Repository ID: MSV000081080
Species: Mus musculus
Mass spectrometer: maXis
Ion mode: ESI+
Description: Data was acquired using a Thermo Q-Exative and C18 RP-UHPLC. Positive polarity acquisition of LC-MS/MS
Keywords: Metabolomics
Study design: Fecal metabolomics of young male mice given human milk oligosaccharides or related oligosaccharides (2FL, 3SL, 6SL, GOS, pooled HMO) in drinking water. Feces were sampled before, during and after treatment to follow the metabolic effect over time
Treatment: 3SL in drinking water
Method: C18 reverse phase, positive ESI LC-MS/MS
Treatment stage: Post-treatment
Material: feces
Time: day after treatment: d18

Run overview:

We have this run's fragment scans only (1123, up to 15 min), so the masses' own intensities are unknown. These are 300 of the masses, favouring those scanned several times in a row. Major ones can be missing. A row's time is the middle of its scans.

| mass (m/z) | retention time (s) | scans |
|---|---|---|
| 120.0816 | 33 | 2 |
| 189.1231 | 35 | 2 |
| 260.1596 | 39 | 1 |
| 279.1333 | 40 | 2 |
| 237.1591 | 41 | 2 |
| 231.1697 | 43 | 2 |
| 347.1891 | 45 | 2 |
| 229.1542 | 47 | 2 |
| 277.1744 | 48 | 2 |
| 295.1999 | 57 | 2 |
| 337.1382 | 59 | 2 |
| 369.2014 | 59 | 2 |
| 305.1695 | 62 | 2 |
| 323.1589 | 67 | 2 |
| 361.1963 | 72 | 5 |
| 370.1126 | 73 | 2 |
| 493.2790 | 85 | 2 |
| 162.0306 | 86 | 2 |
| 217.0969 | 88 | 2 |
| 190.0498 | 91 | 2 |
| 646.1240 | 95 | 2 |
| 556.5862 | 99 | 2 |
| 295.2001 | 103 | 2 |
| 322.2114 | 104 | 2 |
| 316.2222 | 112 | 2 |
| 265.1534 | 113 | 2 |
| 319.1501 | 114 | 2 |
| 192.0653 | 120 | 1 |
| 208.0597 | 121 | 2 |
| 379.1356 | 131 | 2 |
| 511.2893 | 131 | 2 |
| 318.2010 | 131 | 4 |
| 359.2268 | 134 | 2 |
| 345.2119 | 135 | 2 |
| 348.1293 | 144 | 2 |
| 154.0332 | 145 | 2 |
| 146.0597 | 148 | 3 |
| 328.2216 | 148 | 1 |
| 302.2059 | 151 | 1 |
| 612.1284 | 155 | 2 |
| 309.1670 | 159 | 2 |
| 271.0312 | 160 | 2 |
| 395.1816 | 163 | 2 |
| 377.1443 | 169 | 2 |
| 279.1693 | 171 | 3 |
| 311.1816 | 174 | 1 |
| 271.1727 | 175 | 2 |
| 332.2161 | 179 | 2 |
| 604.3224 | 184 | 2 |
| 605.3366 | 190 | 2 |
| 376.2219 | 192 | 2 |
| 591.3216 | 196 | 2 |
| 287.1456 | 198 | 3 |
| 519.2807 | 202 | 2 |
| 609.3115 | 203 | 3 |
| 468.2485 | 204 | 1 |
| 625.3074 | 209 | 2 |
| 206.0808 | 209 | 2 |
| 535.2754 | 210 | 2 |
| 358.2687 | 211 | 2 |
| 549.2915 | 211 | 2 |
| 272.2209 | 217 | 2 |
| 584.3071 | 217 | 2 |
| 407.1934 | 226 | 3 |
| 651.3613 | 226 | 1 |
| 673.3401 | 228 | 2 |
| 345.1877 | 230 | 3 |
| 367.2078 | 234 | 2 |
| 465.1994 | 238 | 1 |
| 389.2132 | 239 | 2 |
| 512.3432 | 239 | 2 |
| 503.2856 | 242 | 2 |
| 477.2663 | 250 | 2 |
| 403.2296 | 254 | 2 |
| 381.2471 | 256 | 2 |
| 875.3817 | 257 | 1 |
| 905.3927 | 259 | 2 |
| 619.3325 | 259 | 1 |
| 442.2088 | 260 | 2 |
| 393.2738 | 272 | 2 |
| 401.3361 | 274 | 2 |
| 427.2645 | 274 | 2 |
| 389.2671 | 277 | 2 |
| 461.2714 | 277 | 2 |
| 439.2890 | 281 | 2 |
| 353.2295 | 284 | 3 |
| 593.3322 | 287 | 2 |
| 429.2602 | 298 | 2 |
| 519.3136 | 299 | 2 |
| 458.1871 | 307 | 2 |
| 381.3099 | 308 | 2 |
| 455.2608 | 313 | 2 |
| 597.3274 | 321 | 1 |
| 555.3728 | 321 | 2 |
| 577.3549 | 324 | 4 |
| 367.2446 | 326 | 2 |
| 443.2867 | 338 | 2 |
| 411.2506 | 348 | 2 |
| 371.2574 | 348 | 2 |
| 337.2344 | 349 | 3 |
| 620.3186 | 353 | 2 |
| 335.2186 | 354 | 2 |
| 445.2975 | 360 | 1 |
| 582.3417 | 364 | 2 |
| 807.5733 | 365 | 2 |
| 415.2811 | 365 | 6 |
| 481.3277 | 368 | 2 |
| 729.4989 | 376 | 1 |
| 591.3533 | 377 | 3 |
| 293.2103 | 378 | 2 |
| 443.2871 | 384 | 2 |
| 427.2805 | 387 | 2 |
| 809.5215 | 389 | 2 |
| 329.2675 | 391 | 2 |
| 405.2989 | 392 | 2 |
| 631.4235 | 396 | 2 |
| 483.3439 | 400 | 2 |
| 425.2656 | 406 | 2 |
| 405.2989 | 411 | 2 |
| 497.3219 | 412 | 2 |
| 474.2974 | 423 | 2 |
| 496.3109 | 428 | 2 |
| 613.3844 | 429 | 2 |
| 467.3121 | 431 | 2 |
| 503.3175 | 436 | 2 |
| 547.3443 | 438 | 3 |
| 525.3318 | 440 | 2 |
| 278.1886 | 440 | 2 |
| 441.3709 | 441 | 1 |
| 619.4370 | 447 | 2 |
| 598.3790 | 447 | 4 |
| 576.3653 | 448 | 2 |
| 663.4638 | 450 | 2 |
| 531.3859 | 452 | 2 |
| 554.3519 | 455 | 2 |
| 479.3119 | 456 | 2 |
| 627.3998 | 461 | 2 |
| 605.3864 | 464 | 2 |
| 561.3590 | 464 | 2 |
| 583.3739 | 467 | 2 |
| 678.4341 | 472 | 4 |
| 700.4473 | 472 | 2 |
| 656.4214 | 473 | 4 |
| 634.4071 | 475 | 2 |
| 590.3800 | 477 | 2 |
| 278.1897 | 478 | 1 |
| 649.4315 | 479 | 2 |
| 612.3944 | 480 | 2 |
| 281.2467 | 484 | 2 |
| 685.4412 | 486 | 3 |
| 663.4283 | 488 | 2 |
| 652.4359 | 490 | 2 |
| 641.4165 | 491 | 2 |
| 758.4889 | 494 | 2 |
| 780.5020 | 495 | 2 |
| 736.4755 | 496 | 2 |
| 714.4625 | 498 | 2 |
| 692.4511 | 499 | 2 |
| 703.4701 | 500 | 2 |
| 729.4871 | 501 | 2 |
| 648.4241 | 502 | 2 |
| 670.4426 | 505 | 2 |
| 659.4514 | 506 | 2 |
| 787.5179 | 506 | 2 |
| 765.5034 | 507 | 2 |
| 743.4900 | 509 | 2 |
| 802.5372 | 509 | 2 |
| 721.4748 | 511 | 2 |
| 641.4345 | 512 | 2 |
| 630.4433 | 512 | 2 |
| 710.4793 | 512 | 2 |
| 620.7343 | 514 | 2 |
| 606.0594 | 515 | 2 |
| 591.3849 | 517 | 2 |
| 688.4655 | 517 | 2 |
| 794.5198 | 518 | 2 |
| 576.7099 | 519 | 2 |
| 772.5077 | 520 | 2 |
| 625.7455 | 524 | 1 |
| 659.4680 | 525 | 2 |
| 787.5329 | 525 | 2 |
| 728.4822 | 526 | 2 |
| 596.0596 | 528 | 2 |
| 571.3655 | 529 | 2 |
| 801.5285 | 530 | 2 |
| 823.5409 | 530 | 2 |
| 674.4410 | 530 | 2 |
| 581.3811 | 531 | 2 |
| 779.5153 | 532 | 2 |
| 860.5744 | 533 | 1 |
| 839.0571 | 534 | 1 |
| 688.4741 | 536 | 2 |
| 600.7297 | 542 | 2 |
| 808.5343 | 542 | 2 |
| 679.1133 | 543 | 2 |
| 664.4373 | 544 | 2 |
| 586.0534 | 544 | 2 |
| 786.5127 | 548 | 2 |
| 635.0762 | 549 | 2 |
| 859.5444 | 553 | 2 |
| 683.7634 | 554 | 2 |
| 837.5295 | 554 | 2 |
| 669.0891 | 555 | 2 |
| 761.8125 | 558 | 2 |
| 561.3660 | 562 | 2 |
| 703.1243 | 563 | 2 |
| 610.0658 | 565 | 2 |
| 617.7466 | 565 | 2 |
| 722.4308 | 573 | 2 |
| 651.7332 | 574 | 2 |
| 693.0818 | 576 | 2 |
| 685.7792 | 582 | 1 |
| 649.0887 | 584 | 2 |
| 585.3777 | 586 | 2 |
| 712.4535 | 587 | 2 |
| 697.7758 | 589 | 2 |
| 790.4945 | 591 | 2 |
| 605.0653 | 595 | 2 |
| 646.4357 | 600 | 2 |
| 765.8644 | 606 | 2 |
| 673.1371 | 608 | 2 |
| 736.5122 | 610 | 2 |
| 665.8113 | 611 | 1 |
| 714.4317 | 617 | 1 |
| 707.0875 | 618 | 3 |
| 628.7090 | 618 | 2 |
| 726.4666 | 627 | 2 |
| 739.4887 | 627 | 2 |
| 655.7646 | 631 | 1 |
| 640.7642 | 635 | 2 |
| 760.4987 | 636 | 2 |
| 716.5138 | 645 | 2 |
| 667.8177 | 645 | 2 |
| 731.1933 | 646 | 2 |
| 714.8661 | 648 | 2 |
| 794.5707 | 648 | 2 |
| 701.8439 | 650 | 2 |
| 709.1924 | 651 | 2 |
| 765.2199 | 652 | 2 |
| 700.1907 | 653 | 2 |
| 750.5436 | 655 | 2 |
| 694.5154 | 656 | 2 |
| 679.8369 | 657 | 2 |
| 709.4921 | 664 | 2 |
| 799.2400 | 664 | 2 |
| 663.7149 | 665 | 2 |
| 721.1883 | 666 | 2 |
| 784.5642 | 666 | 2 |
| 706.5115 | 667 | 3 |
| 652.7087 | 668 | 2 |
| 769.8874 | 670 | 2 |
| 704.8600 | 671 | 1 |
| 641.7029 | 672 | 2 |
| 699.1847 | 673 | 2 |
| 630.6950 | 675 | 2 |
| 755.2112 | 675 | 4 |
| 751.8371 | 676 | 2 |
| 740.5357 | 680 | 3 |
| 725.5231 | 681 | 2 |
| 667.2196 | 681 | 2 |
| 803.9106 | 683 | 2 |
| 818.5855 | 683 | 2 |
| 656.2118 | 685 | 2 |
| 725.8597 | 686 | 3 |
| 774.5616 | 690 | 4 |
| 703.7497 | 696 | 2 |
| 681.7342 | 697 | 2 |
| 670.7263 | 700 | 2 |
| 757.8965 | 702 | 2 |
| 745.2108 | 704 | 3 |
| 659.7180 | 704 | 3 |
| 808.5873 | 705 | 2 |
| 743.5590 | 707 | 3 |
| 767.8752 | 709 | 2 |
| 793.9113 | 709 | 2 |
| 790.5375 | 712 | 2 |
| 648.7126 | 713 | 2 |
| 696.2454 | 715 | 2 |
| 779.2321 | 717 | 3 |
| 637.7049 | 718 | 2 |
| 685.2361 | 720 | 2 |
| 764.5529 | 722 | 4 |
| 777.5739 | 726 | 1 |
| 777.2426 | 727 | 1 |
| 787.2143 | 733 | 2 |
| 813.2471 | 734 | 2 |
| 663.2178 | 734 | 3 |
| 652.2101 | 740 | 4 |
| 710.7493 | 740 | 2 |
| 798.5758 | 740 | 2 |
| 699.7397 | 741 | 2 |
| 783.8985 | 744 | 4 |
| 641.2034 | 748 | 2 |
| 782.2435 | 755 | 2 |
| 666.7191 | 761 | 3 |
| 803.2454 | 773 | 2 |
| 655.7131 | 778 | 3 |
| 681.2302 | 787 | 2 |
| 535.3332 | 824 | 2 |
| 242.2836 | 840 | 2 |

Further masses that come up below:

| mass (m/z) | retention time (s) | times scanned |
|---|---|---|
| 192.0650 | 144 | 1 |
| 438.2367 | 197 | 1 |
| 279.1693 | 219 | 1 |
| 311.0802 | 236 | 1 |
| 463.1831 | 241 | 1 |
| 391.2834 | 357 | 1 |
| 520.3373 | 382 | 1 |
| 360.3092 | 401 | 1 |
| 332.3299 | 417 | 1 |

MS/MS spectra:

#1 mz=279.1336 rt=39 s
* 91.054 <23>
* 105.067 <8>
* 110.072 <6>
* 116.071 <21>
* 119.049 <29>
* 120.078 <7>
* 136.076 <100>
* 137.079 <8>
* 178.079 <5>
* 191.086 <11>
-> tyrosyl-proline, NC(Cc1ccc(O)cc1)C(=O)N1CCCC1C(=O)O or a close isomer (C14H18N2O4, [M+H]+).
Peak assignments:
- 136.076 C8H10NO+ (C6H9NO3 lost)
- 119.049 C8H7O+ (C6H12N2O3 lost)
- 116.071 C5H10NO2+ (C9H9NO2 lost)
- 91.054 C7H7+ (C7H12N2O4 lost)

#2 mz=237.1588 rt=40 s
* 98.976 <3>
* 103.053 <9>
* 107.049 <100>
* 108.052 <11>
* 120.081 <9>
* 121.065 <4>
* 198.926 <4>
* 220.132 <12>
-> [M+H]+ of C13H20N2O2, probably N-(4-aminobutyl)-3-(4-hydroxyphenyl)propanimidic acid, NCCCCNC(=O)CCc1ccc(O)cc1.
Ranked candidates for C13H20N2O2 [M+H]+:
- N-(4-aminobutyl)-3-(4-hydroxyphenyl)propanimidic acid, NCCCCNC(=O)CCc1ccc(O)cc1 (71%)
- not listed (29%)
Peak assignments:
- 220.132 C13H18NO2+ (NH3 lost)
- 121.065 C8H9O+ from *CCc1ccc(O)cc1
- 120.081 C8H10N+ (C5H11NO2 lost)
- 107.049 C7H7O+ hydroxybenzyl
- 103.053 C8H7+ (C5H14N2O2 lost)

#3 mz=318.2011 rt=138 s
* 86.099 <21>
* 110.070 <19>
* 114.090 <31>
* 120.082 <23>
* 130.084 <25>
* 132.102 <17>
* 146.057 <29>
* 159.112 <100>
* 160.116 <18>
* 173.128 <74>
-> C14H28N3O5+; most likely C14H27N3O5 as [M+H]+. No structure assigned. This scan alone may not settle the call.
Ranked candidates for C14H27N3O5 [M+H]+:
- Ser-Leu-Val, CC(C)CC(NC(=O)C(N)CO)C(=O)NC(C(=O)O)C(C)C (12%)
- Ser-Ile-Val, CCC(C)C(NC(=O)C(N)CO)C(=O)NC(C(=O)O)C(C)C (8%)
- Ser-Val-Ile, CCC(C)C(NC(=O)C(NC(=O)C(N)CO)C(C)C)C(=O)O (7%)
- Leu-Ser-Val, CC(C)CC(N)C(=O)NC(CO)C(=O)NC(C(=O)O)C(C)C (5%)
- Ser-Val-Leu, CC(C)CC(NC(=O)C(NC(=O)C(N)CO)C(C)C)C(=O)O (4%)
- not listed (64%)
Peak assignments:
- 173.128 C8H17N2O2+ (C6H11NO3 lost)
- 159.112 C7H15N2O2+ (C7H13NO3 lost)
- 132.102 C6H14NO2+ (C8H14N2O3 lost)
- 120.082 C8H10N+
- 114.090 C6H12NO+
- 110.070 C5H8N3+

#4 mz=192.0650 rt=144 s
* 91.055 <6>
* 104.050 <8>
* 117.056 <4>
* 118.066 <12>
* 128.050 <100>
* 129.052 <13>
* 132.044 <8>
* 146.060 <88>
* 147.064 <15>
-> Tentative: (2-oxo-2,3-dihydro-1H-indol-3-yl)acetic acid (C10H9NO3, [M+H]+), O=C(O)CC1C(O)=Nc2ccccc21, or a close isomer. The isomer 2-oxo-1,2,3,4-tetrahydroquinoline-4-carboxylic acid (O=C1CC(C(=O)O)c2ccccc2N1) fits about as well.
Peak assignments:
- 146.060 C9H8NO+ (CH2O2 lost)
- 132.044 C8H6NO+ (C2H4O2 lost)
- 128.050 C9H6N+ (CH2O2 + H2O lost)
- 118.066 C8H8N+ (C2H2O3 lost)
- 104.050 C7H6N+ (C3H4O3 lost)
- 91.055 C7H7+ (C3H3NO3 lost)

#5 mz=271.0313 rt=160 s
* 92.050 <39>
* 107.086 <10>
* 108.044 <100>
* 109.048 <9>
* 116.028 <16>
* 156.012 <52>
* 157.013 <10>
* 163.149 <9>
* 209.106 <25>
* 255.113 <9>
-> [M+H]+ of C9H10N4O2S2, probably sulfamethizole, Cc1nnc(NS(=O)(=O)c2ccc(N)cc2)s1. Class: Benzene and substituted derivatives.
Ranked candidates for C9H10N4O2S2 [M+H]+:
- sulfamethizole, Cc1nnc(NS(=O)(=O)c2ccc(N)cc2)s1 (80%)
- Cc1nsc(NS(=O)(=O)c2ccc(N)cc2)n1 (3%)
- not listed (17%)
Peak assignments:
- 156.012 C6H6NO2S+ from *S(=O)(=O)c1ccc(N)cc1
- 116.028 C3H6N3S+ (C6H5NO2S lost)
- 108.044 C6H6NO+ (C3H5N3OS2 lost)
- 92.050 C6H6N+ from *c1ccc(N)cc1

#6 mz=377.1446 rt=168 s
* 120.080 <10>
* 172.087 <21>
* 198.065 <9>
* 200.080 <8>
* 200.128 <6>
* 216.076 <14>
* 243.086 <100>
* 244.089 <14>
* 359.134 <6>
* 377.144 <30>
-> [M+H]+ of C17H20N4O6, probably Riboflavin, Cc1cc2nc3c(=O)[nH]c(=O)nc-3n(CC(O)C(O)C(O)CO)c2cc1C. Class: Pteridines and derivatives.
Ranked candidates for C17H20N4O6 [M+H]+:
- Riboflavin, Cc1cc2nc3c(=O)[nH]c(=O)nc-3n(CC(O)C(O)C(O)CO)c2cc1C (90%)
- not listed (10%)
Peak assignments:
- 377.144 precursor
- 359.134 C17H19N4O5+ (H2O lost)
- 216.076 C11H10N3O2+ (C6H11NO4 lost)
- 198.065 C11H8N3O+ (C6H13NO5 lost)
- 172.087 C10H10N3+
- 120.080 C8H10N+

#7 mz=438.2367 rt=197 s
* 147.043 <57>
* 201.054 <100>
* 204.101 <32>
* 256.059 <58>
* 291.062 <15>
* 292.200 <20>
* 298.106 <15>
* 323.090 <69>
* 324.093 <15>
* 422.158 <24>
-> [M+H]+ of C25H31N3O4; a weak lead is Dicoumaroyl Spermidine, O=C(C=Cc1ccc(O)cc1)NCCCCNCCCNC(=O)C=Cc1ccc(O)cc1 or something close to it.
Ranked candidates for C25H31N3O4 [M+H]+:
- Dicoumaroyl Spermidine, O=C(C=Cc1ccc(O)cc1)NCCCCNCCCNC(=O)C=Cc1ccc(O)cc1 (26%)
- O=C1CC(c2ccc(O)cc2)NCCCN(C(=O)C=Cc2ccc(O)cc2)CCCCN1 (11%)
- O=C1CC(c2ccc(O)cc2)NCCCCN(C(=O)C=Cc2ccc(O)cc2)CCCN1 (in silico) (3%)
- not listed (60%)
Peak assignments:
- 298.106 C17H16NO4+ (C8H16N2 lost)
- 292.200 C16H26N3O2+ (C9H6O2 lost)
- 256.059 C14H10NO4+ (C11H22N2 lost)
- 204.101 C12H14NO2+
- 201.054 C12H9O3+
- 147.043 C9H7O2+

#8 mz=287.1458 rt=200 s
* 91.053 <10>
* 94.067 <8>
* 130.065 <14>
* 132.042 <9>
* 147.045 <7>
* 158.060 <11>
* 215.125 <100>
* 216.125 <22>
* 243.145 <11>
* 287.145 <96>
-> C12H24NaO6+; most likely C12H24O6 as [M+Na]+. No structure assigned. This scan alone may not settle the call.
Ranked candidates for C12H24O6 [M+Na]+:
- 3-[2-[2-(2-propoxyethoxy)ethoxy]ethoxy]propanoic acid, CCCOCCOCCOCCOCCC(=O)O (25%)
- CC(O)COC(C)COC(C)COC(C)C(=O)O (in silico) (4%)
- CC(C)OCCOCCOCCOCCC(=O)O (3%)
- not listed (68%)
Peak assignments:
- 287.145 precursor
- 215.125 C9H20NaO4+ (C3H4O2 lost)
- 91.053 C7H7+

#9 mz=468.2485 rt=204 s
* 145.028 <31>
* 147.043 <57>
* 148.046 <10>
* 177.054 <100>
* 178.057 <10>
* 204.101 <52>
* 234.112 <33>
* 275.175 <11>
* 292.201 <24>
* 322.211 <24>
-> [M+H]+ of C26H33N3O5; a weak lead is COc1cc(C=CC(=O)NCCCCN(CCCN)C(=O)C=Cc2ccc(O)cc2)ccc1O or something close to it. Class: Cinnamic acids and derivatives.
Ranked candidates for C26H33N3O5 [M+H]+:
- COc1cc(C=CC(=O)NCCCCN(CCCN)C(=O)C=Cc2ccc(O)cc2)ccc1O (12%)
- COc1cc(C=CC(=O)NCCCCNCCCNC(=O)C=Cc2ccc(O)cc2)ccc1O (11%)
- COc1cc(C=CC(=O)N(CCCCN)CCCNC(=O)C=Cc2ccc(O)cc2)ccc1O (10%)
- COc1cc(C=CC(=O)NCCCNCCCCNC(=O)C=Cc2ccc(O)cc2)ccc1O (5%)
- not listed (62%)
Peak assignments:
- 322.211 C17H28N3O3+ (C9H6O2 lost)
- 292.201 C16H26N3O2+ (C10H8O3 lost)
- 275.175 C16H23N2O2+ (C10H11NO3 lost)
- 234.112 C13H16NO3+
- 204.101 C12H14NO2+
- 177.054 C10H9O3+
- 147.043 C9H7O2+
- 145.028 C9H5O2+

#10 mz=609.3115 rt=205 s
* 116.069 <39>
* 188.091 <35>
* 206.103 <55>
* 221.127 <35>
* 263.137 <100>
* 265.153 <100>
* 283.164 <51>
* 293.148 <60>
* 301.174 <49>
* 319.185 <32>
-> C29H45N4O10+; most likely C29H44N4O10 as [M+H]+. No structure assigned. Class: Carboxylic acids and derivatives.
Peak assignments:
- 319.185 C14H27N2O6+
- 301.174 C14H25N2O5+
- 293.148 C15H21N2O4+
- 283.164 C14H23N2O4+
- 265.153 C14H21N2O3+
- 263.137 C14H19N2O3+
- 221.127 C12H17N2O2+
- 206.103 C8H16NO5+
- 188.091 C8H14NO4+
- 116.069 C5H10NO2+

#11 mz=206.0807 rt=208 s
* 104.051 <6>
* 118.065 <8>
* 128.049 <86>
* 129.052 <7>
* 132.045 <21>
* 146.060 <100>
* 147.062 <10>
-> Tentatively Methyl oxindole-3-acetate, COC(=O)CC1C(=O)Nc2ccccc21 (C11H11NO3, [M+H]+).
Ranked candidates for C11H11NO3 [M+H]+:
- Methyl oxindole-3-acetate, COC(=O)CC1C(=O)Nc2ccccc21 (69%)
- 2-(4-oxo-2,3-dihydro-1H-quinolin-2-yl)acetic acid, O=C(O)CC1CC(=O)c2ccccc2N1 (4%)
- not listed (27%)
Peak assignments:
- 146.060 C9H8NO+ (C2H4O2 lost)
- 132.045 C8H6NO+ (C3H6O2 lost)
- 128.049 C9H6N+ (C2H6O3 lost)
- 118.065 C8H8N+ (C3H4O3 lost)

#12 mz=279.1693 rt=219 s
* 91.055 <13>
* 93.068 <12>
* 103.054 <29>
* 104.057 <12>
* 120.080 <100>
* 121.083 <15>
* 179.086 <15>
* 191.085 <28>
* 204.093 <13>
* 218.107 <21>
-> [M+H]+ of C15H22N2O3; a weak lead is Phenylalanylisoleucine, CCC(C)C(NC(=O)C(N)Cc1ccccc1)C(=O)O or something close to it. Class: Carboxylic acids and derivatives.
Peak assignments:
- 179.086 C14H11+
- 120.080 C8H10N+ (C7H13NO3 lost)
- 103.054 C8H7+ (C7H16N2O3 lost)
- 93.068 C7H9+ (C8H14N2O3 lost)
- 91.055 C7H7+ (C8H16N2O3 lost)

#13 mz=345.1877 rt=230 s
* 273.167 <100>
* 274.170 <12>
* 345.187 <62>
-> C15H30NaO7+; most likely C15H30O7 as [M+Na]+. No structure assigned.
Ranked candidates for C15H30O7 [M+Na]+:
- CC(O)COC(C)COC(C)COC(C)COCCC(=O)O (22%)
- CC(O)COC(C)COC(C)COC(C)COC(C)C(=O)O (in silico) (12%)
- CCCCOCCOCCOCCOCCOCCC(=O)O (7%)
- not listed (59%)
Peak assignments:
- 345.187 precursor
- 273.167 C12H26NaO5+ (C3H4O2 lost)

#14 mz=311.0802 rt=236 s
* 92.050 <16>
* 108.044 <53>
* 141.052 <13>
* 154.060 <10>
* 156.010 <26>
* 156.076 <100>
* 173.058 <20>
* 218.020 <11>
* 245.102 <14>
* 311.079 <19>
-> [M+H]+ of C12H14N4O4S, probably Sulfadimethoxine, COc1cc(NS(=O)(=O)c2ccc(N)cc2)nc(OC)n1.
Ranked candidates for C12H14N4O4S [M+H]+:
- Sulfadimethoxine, COc1cc(NS(=O)(=O)c2ccc(N)cc2)nc(OC)n1 (77%)
- sulphamoprine, COc1cc(OC)nc(NS(=O)(=O)c2ccc(N)cc2)n1 (9%)
- Sulfadoxine, COc1ncnc(NS(=O)(=O)c2ccc(N)cc2)c1OC (5%)
- not listed (9%)
Peak assignments:
- 311.079 precursor
- 245.102 C12H13N4O2+ (H2O2S lost)
- 156.076 C6H10N3O2+ from *Nc1cc(OC)nc(OC)n1
- 156.010 C6H6NO2S+ from *S(=O)(=O)c1ccc(N)cc1
- 154.060 C6H8N3O2+ from *Nc1cc(OC)nc(OC)n1
- 108.044 C6H6NO+
- 92.050 C6H6N+ from *c1ccc(N)cc1

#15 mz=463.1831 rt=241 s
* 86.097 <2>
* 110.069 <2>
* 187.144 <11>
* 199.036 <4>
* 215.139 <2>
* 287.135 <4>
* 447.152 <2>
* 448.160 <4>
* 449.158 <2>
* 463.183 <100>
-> [M+Na]+ of C24H28N2O6; a weak lead is Diferuloyl putrescine, COc1cc(C=CC(=O)NCCCCNC(=O)C=Cc2ccc(O)c(OC)c2)ccc1O or something close to it. Another ion of the same compound would help confirm this.
Peak assignments:
- 463.183 precursor
- 447.152 C23H24N2NaO6+ (CH4 lost)
- 287.135 C14H20N2NaO3+ (C10H8O3 lost)
- 86.097 C5H12N+

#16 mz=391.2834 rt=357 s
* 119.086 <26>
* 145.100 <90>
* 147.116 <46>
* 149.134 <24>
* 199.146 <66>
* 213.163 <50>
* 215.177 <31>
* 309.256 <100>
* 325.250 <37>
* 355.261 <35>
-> Tentatively 12-Ketolithocholic acid, CC(CCC(=O)O)C1CCC2C3CCC4CC(O)CCC4(C)C3CC(=O)C12C (C24H38O4, [M+H]+).
Ranked candidates for C24H38O4 [M+H]+:
- 12-Ketolithocholic acid, CC(CCC(=O)O)C1CCC2C3CCC4CC(O)CCC4(C)C3CC(=O)C12C (50%)
- 7beta-Hydroxy-12-oxo-5beta-cholan-24-oic Acid, CC(CCC(=O)O)C1CCC2C3C(O)CC4CCCCC4(C)C3CC(=O)C12C (4%)
- not listed (46%)
Peak assignments:
- 355.261 C24H35O2+ (2 H2O lost)
- 325.250 C23H33O+
- 309.256 C23H33+
- 215.177 C16H23+ (C8H16O4 lost)
- 213.163 C16H21+ (C8H18O4 lost)
- 199.146 C15H19+ (C9H20O4 lost)
- 147.116 C11H15+
- 145.100 C11H13+
- 119.086 C9H11+

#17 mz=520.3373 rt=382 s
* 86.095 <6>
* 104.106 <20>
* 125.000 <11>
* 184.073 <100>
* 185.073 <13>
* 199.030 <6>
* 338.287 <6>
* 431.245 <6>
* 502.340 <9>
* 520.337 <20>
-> [M+H]+ of LPC 18:2, C26H50NO7P (rule-based lipid annotation).
Peak assignments:
- 520.337 precursor
- 184.073 C5H15NO4P+
- 125.000 C2H6O4P+
- 104.106 C5H14NO+
- 86.095 C5H12N+

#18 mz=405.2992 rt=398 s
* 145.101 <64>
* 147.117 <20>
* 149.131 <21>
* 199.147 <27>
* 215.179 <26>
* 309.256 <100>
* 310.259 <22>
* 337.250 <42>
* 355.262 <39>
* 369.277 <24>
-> [M+H]+, C25H40O4, COC(=O)CCC(C)C1CCC2C3CCC4CC(O)CCC4(C)C3CC(=O)C12C, methyl (3alpha)-3-hydroxy-12-oxocholan-24-oate [level 2].
Peak assignments:
- 369.277 C25H37O2+ (2 H2O lost)
- 355.262 C24H35O2+
- 337.250 C24H33O+
- 309.256 C23H33+
- 215.179 C16H23+ (C9H18O4 lost)
- 199.147 C15H19+
- 149.131 C11H17+
- 147.117 C11H15+
- 145.101 C11H13+

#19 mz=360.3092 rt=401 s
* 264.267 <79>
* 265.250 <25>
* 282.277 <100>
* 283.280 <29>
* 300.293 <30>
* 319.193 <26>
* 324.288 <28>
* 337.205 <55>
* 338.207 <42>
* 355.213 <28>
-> Tentatively the lipid Cer 20:0;O3 (C20H41NO4, [M+H]+). Much of the strong signal is not assigned to this ion.

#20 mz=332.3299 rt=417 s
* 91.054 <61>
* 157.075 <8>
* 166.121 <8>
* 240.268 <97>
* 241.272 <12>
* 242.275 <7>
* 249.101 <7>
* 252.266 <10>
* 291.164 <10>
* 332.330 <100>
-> [M]+ of C23H42N; a weak lead is Benzyl-dimethyl-tetradecylammonium, CCCCCCCCCCCCCC[N+](C)(C)Cc1ccccc1 or something close to it.
Peak assignments:
- 332.330 precursor
- 240.268 C16H34N+ (C7H8 lost)
- 91.054 C7H7+

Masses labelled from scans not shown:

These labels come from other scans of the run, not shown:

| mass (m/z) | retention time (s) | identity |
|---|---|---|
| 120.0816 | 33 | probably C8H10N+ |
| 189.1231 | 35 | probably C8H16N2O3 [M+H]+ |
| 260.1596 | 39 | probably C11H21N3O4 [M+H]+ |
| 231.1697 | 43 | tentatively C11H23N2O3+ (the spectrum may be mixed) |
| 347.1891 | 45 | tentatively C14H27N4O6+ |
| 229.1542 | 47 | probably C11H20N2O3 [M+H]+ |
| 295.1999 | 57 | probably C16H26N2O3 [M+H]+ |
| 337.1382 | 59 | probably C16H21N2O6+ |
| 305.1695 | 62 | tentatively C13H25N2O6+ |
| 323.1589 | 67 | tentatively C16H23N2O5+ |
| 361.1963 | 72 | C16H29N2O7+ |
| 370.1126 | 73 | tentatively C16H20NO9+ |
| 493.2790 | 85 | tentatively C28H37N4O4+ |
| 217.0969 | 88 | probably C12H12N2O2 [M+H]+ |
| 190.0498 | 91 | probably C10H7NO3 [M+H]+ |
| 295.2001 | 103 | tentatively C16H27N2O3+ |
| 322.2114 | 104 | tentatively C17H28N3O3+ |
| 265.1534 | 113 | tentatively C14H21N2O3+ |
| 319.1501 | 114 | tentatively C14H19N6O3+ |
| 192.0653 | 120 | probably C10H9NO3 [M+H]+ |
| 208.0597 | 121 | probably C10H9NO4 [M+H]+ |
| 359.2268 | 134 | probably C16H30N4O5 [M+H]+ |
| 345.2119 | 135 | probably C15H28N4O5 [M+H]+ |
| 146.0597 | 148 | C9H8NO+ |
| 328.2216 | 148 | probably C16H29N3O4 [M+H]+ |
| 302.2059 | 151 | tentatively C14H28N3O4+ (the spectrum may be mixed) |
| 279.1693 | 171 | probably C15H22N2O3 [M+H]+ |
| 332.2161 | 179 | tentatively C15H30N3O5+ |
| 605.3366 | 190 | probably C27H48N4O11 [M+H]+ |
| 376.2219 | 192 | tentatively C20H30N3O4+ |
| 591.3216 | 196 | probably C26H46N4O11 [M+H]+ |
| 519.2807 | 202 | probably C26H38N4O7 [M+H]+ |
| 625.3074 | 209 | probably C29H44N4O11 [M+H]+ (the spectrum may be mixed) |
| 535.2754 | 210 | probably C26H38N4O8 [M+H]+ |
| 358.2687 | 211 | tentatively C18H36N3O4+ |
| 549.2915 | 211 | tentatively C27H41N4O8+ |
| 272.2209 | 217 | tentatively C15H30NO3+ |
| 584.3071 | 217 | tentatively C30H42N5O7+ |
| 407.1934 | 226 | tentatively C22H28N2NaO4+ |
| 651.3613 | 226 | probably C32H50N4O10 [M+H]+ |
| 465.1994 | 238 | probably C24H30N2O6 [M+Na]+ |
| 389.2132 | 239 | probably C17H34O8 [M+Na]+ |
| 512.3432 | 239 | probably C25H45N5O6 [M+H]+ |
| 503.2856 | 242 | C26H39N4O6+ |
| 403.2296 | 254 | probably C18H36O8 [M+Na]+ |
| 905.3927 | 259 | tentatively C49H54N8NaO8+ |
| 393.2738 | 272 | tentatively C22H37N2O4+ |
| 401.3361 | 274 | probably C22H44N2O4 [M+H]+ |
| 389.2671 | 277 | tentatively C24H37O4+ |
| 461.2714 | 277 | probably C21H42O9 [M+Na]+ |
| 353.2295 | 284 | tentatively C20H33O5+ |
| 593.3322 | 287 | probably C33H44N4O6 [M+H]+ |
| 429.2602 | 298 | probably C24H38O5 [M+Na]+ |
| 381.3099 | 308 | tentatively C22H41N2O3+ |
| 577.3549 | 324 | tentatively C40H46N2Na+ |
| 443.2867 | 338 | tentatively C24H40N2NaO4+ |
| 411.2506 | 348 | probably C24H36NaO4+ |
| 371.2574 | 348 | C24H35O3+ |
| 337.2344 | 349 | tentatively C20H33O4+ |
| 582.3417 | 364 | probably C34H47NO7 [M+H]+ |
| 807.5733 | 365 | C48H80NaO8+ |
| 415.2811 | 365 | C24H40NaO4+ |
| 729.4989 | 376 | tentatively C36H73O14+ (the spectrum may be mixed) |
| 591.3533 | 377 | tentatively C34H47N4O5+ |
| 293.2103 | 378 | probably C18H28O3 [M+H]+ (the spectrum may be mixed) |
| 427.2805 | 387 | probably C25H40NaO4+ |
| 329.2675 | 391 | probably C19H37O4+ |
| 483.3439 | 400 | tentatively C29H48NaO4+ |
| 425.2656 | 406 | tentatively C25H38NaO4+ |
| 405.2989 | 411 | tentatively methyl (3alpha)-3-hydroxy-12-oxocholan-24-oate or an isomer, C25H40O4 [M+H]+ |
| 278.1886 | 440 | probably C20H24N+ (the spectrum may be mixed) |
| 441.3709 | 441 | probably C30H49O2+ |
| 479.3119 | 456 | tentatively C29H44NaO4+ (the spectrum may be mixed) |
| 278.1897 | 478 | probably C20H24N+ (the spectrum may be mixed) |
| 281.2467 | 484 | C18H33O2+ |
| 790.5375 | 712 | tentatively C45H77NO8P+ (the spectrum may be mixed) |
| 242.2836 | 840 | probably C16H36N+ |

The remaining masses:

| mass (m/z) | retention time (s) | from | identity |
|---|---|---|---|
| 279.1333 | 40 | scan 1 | tyrosyl-proline or an isomer, C14H18N2O4 [M+H]+ |
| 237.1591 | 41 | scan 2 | likely N-(4-aminobutyl)-3-(4-hydroxyphenyl)propanimidic acid, C13H20N2O2 [M+H]+ |
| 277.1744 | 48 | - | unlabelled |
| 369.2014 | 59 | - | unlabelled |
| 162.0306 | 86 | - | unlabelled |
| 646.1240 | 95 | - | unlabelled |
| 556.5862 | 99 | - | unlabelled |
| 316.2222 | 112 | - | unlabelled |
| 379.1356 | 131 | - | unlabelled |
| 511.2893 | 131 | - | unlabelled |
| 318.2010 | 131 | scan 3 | probably C14H27N3O5 [M+H]+ |
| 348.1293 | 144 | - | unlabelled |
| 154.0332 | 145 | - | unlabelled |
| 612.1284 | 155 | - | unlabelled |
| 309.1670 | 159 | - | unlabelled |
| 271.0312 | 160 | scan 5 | likely sulfamethizole, C9H10N4O2S2 [M+H]+, often an added standard |
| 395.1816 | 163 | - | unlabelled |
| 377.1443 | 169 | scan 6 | likely Riboflavin, C17H20N4O6 [M+H]+ |
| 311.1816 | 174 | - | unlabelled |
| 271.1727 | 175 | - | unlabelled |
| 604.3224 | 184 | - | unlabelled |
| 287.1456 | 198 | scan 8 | probably C12H24O6 [M+Na]+ |
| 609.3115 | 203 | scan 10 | probably C29H44N4O10 [M+H]+ |
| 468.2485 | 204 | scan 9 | tentatively COc1cc(C=CC(=O)NCCCCN(CCCN)C(=O)C=Cc2ccc(O)cc2)ccc1O or an isomer, C26H33N3O5 [M+H]+ |
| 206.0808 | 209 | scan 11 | tentatively Methyl oxindole-3-acetate, C11H11NO3 [M+H]+ |
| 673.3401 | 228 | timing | probably [M+Na]+ of the molecule that gives 651.3613 (C32H50N4O10) |
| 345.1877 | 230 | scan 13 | probably C15H30O7 [M+Na]+ |
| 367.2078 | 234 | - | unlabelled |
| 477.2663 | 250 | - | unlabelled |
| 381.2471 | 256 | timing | probably [M+H]+ of the molecule that gives 403.2296 (C18H36O8) |
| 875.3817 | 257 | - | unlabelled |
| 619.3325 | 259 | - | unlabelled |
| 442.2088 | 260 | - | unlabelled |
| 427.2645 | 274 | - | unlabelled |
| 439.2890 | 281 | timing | probably [M+H]+ of the molecule that gives 461.2714 (C21H42O9) |
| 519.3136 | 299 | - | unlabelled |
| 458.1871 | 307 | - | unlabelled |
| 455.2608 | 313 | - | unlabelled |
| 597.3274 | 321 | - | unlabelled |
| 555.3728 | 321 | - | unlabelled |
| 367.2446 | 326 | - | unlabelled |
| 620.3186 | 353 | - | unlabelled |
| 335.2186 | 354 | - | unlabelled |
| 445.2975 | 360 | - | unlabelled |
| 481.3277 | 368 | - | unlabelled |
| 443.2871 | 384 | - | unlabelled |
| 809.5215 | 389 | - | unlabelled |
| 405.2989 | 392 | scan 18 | putatively methyl (3alpha)-3-hydroxy-12-oxocholan-24-oate, C25H40O4 [M+H]+ |
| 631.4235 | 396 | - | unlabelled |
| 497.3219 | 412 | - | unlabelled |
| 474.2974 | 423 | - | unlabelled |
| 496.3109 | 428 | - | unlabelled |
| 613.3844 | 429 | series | probably an ethoxylated polymer, one of a series with steps of C2H4O |
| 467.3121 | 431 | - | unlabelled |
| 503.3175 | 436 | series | probably an ethoxylated polymer, one of a series with steps of C2H4O |
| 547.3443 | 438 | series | probably an ethoxylated polymer, one of a series with steps of C2H4O |
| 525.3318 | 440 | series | probably an ethoxylated polymer, one of a series with steps of C2H4O |
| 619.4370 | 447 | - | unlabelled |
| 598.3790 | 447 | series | probably an ethoxylated polymer, one of a series with steps of C2H4O |
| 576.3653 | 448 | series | probably an ethoxylated polymer, one of a series with steps of C2H4O |
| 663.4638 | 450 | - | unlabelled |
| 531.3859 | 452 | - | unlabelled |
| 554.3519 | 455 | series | probably an ethoxylated polymer, one of a series with steps of C2H4O |
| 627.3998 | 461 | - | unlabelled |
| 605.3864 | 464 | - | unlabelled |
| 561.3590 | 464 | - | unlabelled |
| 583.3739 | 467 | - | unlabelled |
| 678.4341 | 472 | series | probably an ethoxylated polymer, one of a series with steps of C2H4O |
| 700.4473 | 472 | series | probably an ethoxylated polymer, one of a series with steps of C2H4O |
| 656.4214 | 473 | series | probably an ethoxylated polymer, one of a series with steps of C2H4O |
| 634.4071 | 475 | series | probably an ethoxylated polymer, one of a series with steps of C2H4O |
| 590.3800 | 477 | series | probably an ethoxylated polymer, one of a series with steps of C2H4O |
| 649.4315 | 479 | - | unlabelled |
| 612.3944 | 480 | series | probably an ethoxylated polymer, one of a series with steps of C2H4O |
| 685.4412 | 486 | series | probably an ethoxylated polymer, one of a series with steps of C2H4O |
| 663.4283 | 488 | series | probably an ethoxylated polymer, one of a series with steps of C2H4O |
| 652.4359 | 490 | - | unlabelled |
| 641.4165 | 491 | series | probably an ethoxylated polymer, one of a series with steps of C2H4O |
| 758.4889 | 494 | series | probably an ethoxylated polymer, one of a series with steps of C2H4O |
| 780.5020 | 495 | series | probably an ethoxylated polymer, one of a series with steps of C2H4O |
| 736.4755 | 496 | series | probably an ethoxylated polymer, one of a series with steps of C2H4O |
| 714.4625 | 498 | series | probably an ethoxylated polymer, one of a series with steps of C2H4O |
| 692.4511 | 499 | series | probably an ethoxylated polymer, one of a series with steps of C2H4O |
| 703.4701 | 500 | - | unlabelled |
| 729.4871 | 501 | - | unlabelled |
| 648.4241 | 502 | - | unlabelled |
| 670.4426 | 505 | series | probably an ethoxylated polymer, one of a series with steps of C2H4O |
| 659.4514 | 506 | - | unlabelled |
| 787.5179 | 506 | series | probably an ethoxylated polymer, one of a series with steps of C2H4O |
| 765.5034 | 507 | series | probably an ethoxylated polymer, one of a series with steps of C2H4O |
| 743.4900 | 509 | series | probably an ethoxylated polymer, one of a series with steps of C2H4O |
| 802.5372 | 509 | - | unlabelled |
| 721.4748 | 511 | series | probably an ethoxylated polymer, one of a series with steps of C2H4O |
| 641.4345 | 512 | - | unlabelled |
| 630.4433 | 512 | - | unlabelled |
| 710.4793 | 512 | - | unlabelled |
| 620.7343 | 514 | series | probably an ethoxylated polymer, one of a series with steps of C2H4O |
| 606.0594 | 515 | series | probably an ethoxylated polymer, one of a series with steps of C2H4O |
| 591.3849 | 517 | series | probably an ethoxylated polymer, one of a series with steps of C2H4O |
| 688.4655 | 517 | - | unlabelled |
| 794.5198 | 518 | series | probably an ethoxylated polymer, one of a series with steps of C2H4O |
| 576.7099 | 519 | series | probably an ethoxylated polymer, one of a series with steps of C2H4O |
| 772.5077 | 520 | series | probably an ethoxylated polymer, one of a series with steps of C2H4O |
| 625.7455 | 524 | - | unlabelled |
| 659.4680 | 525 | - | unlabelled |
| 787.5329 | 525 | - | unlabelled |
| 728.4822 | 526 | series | probably an ethoxylated polymer, one of a series with steps of C2H4O |
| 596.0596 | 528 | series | probably an ethoxylated polymer, one of a series with steps of C2H4O |
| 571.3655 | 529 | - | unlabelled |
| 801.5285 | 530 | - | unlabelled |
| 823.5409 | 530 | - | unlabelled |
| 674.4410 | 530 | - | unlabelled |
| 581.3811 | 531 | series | probably an ethoxylated polymer, one of a series with steps of C2H4O |
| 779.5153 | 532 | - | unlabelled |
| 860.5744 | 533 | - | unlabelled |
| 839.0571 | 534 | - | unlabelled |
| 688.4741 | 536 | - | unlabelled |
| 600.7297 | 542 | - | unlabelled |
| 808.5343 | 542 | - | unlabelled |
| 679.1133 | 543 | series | probably an ethoxylated polymer, one of a series with steps of C2H4O |
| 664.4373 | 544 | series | probably an ethoxylated polymer, one of a series with steps of C2H4O |
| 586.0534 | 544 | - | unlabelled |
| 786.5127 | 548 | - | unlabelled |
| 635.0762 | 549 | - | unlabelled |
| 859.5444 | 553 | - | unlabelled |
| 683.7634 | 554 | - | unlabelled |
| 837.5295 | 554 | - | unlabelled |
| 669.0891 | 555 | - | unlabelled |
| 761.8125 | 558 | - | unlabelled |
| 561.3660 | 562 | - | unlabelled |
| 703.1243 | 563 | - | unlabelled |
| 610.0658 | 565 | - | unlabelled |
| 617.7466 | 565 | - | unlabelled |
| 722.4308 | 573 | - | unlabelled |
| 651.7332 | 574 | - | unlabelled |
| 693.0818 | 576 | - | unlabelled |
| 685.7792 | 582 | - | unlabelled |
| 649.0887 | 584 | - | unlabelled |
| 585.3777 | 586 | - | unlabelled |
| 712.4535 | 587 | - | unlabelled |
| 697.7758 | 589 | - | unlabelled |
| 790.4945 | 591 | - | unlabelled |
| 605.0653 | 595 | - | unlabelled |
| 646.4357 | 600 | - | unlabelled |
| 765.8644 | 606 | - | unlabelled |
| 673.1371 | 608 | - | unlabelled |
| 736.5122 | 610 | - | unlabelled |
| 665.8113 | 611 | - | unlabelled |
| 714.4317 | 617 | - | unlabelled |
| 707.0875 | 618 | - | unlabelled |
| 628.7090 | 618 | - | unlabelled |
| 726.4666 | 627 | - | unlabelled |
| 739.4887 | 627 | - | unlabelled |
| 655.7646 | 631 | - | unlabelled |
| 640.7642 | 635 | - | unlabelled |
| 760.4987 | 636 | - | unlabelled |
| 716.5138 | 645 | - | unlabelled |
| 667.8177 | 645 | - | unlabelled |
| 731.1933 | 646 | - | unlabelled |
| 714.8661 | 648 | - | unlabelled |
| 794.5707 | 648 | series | probably an ethoxylated polymer, one of a series with steps of C2H4O |
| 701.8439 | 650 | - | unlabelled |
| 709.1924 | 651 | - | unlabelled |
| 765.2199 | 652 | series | probably an ethoxylated polymer, one of a series with steps of C2H4O |
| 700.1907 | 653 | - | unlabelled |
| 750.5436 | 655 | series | probably an ethoxylated polymer, one of a series with steps of C2H4O |
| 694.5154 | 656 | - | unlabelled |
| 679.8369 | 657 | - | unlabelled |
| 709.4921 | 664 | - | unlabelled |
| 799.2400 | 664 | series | probably an ethoxylated polymer, one of a series with steps of C2H4O |
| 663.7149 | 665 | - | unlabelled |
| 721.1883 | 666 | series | probably an ethoxylated polymer, one of a series with steps of C2H4O |
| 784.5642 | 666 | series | probably an ethoxylated polymer, one of a series with steps of C2H4O |
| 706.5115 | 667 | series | probably an ethoxylated polymer, one of a series with steps of C2H4O |
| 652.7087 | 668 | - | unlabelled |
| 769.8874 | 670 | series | probably an ethoxylated polymer, one of a series with steps of C2H4O |
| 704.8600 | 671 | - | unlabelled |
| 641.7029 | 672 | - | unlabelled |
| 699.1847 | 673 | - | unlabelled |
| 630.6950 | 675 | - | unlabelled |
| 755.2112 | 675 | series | probably an ethoxylated polymer, one of a series with steps of C2H4O |
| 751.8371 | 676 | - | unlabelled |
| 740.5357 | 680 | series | probably an ethoxylated polymer, one of a series with steps of C2H4O |
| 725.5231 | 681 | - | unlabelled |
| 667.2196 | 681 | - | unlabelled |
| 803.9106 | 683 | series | probably an ethoxylated polymer, one of a series with steps of C2H4O |
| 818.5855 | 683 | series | probably an ethoxylated polymer, one of a series with steps of C2H4O |
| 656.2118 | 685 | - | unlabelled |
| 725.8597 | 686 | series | probably an ethoxylated polymer, one of a series with steps of C2H4O |
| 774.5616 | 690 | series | probably an ethoxylated polymer, one of a series with steps of C2H4O |
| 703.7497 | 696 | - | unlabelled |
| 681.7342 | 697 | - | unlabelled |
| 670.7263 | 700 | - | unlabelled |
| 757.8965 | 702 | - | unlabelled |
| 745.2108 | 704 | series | probably an ethoxylated polymer, one of a series with steps of C2H4O |
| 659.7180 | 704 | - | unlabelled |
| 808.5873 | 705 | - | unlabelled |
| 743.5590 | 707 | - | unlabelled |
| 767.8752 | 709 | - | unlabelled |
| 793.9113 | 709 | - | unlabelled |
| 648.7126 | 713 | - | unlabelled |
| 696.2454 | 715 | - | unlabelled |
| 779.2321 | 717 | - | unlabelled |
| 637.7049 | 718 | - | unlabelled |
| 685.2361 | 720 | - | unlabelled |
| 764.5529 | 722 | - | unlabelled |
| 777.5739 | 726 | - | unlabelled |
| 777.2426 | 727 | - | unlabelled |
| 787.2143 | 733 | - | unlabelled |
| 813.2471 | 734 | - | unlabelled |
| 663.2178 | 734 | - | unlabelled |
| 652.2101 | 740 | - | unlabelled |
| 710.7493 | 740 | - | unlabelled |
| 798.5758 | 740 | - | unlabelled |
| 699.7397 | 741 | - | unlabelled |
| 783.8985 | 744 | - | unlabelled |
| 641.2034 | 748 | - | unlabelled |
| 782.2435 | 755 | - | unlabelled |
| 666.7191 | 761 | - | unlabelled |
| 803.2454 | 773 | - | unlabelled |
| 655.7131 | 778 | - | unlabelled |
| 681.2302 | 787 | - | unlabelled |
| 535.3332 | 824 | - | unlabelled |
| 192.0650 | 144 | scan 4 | tentatively (2-oxo-2,3-dihydro-1H-indol-3-yl)acetic acid or an isomer, C10H9NO3 [M+H]+ |
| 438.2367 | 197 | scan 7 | tentatively Dicoumaroyl Spermidine or an isomer, C25H31N3O4 [M+H]+ |
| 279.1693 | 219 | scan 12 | tentatively Phenylalanylisoleucine or an isomer, C15H22N2O3 [M+H]+ |
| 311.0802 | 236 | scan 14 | likely Sulfadimethoxine, C12H14N4O4S [M+H]+, often an added standard |
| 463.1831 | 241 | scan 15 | tentatively Diferuloyl putrescine or an isomer, C24H28N2O6 [M+Na]+ |
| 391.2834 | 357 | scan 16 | tentatively 12-Ketolithocholic acid, C24H38O4 [M+H]+ |
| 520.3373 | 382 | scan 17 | LPC 18:2, C26H50NO7P [M+H]+ |
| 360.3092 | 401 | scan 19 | tentatively Cer 20:0;O3, C20H41NO4 [M+H]+ (the spectrum may be mixed) |
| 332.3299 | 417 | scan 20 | tentatively Benzyl-dimethyl-tetradecylammonium or an isomer, C23H42N [M]+, usually a lab contaminant |

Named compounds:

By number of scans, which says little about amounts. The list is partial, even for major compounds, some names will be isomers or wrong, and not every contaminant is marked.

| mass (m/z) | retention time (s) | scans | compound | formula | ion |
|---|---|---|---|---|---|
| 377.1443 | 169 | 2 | likely Riboflavin | C17H20N4O6 | [M+H]+ |
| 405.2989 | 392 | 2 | putatively methyl (3alpha)-3-hydroxy-12-oxocholan-24-oate | C25H40O4 | [M+H]+ |
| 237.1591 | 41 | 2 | likely N-(4-aminobutyl)-3-(4-hydroxyphenyl)propanimidic acid | C13H20N2O2 | [M+H]+ |
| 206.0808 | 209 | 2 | tentatively Methyl oxindole-3-acetate | C11H11NO3 | [M+H]+ |
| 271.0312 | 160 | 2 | likely sulfamethizole, often an added standard | C9H10N4O2S2 | [M+H]+ |
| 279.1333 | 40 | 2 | tyrosyl-proline or an isomer | C14H18N2O4 | [M+H]+ |
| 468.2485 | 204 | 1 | tentatively COc1cc(C=CC(=O)NCCCCN(CCCN)C(=O)C=Cc2ccc(O)cc2)ccc1O or an isomer | C26H33N3O5 | [M+H]+ |
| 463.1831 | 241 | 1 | tentatively Diferuloyl putrescine or an isomer | C24H28N2O6 | [M+Na]+ |
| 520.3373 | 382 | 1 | LPC 18:2 | C26H50NO7P | [M+H]+ |
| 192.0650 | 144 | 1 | tentatively (2-oxo-2,3-dihydro-1H-indol-3-yl)acetic acid or an isomer | C10H9NO3 | [M+H]+ |
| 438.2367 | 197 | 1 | tentatively Dicoumaroyl Spermidine or an isomer | C25H31N3O4 | [M+H]+ |
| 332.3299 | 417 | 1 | tentatively Benzyl-dimethyl-tetradecylammonium or an isomer, usually a lab contaminant | C23H42N | [M]+ |
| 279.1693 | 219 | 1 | tentatively Phenylalanylisoleucine or an isomer | C15H22N2O3 | [M+H]+ |
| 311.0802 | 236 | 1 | likely Sulfadimethoxine, often an added standard | C12H14N4O4S | [M+H]+ |
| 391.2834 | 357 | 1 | tentatively 12-Ketolithocholic acid | C24H38O4 | [M+H]+ |
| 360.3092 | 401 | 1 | tentatively Cer 20:0;O3 (the spectrum may be mixed) | C20H41NO4 | [M+H]+ |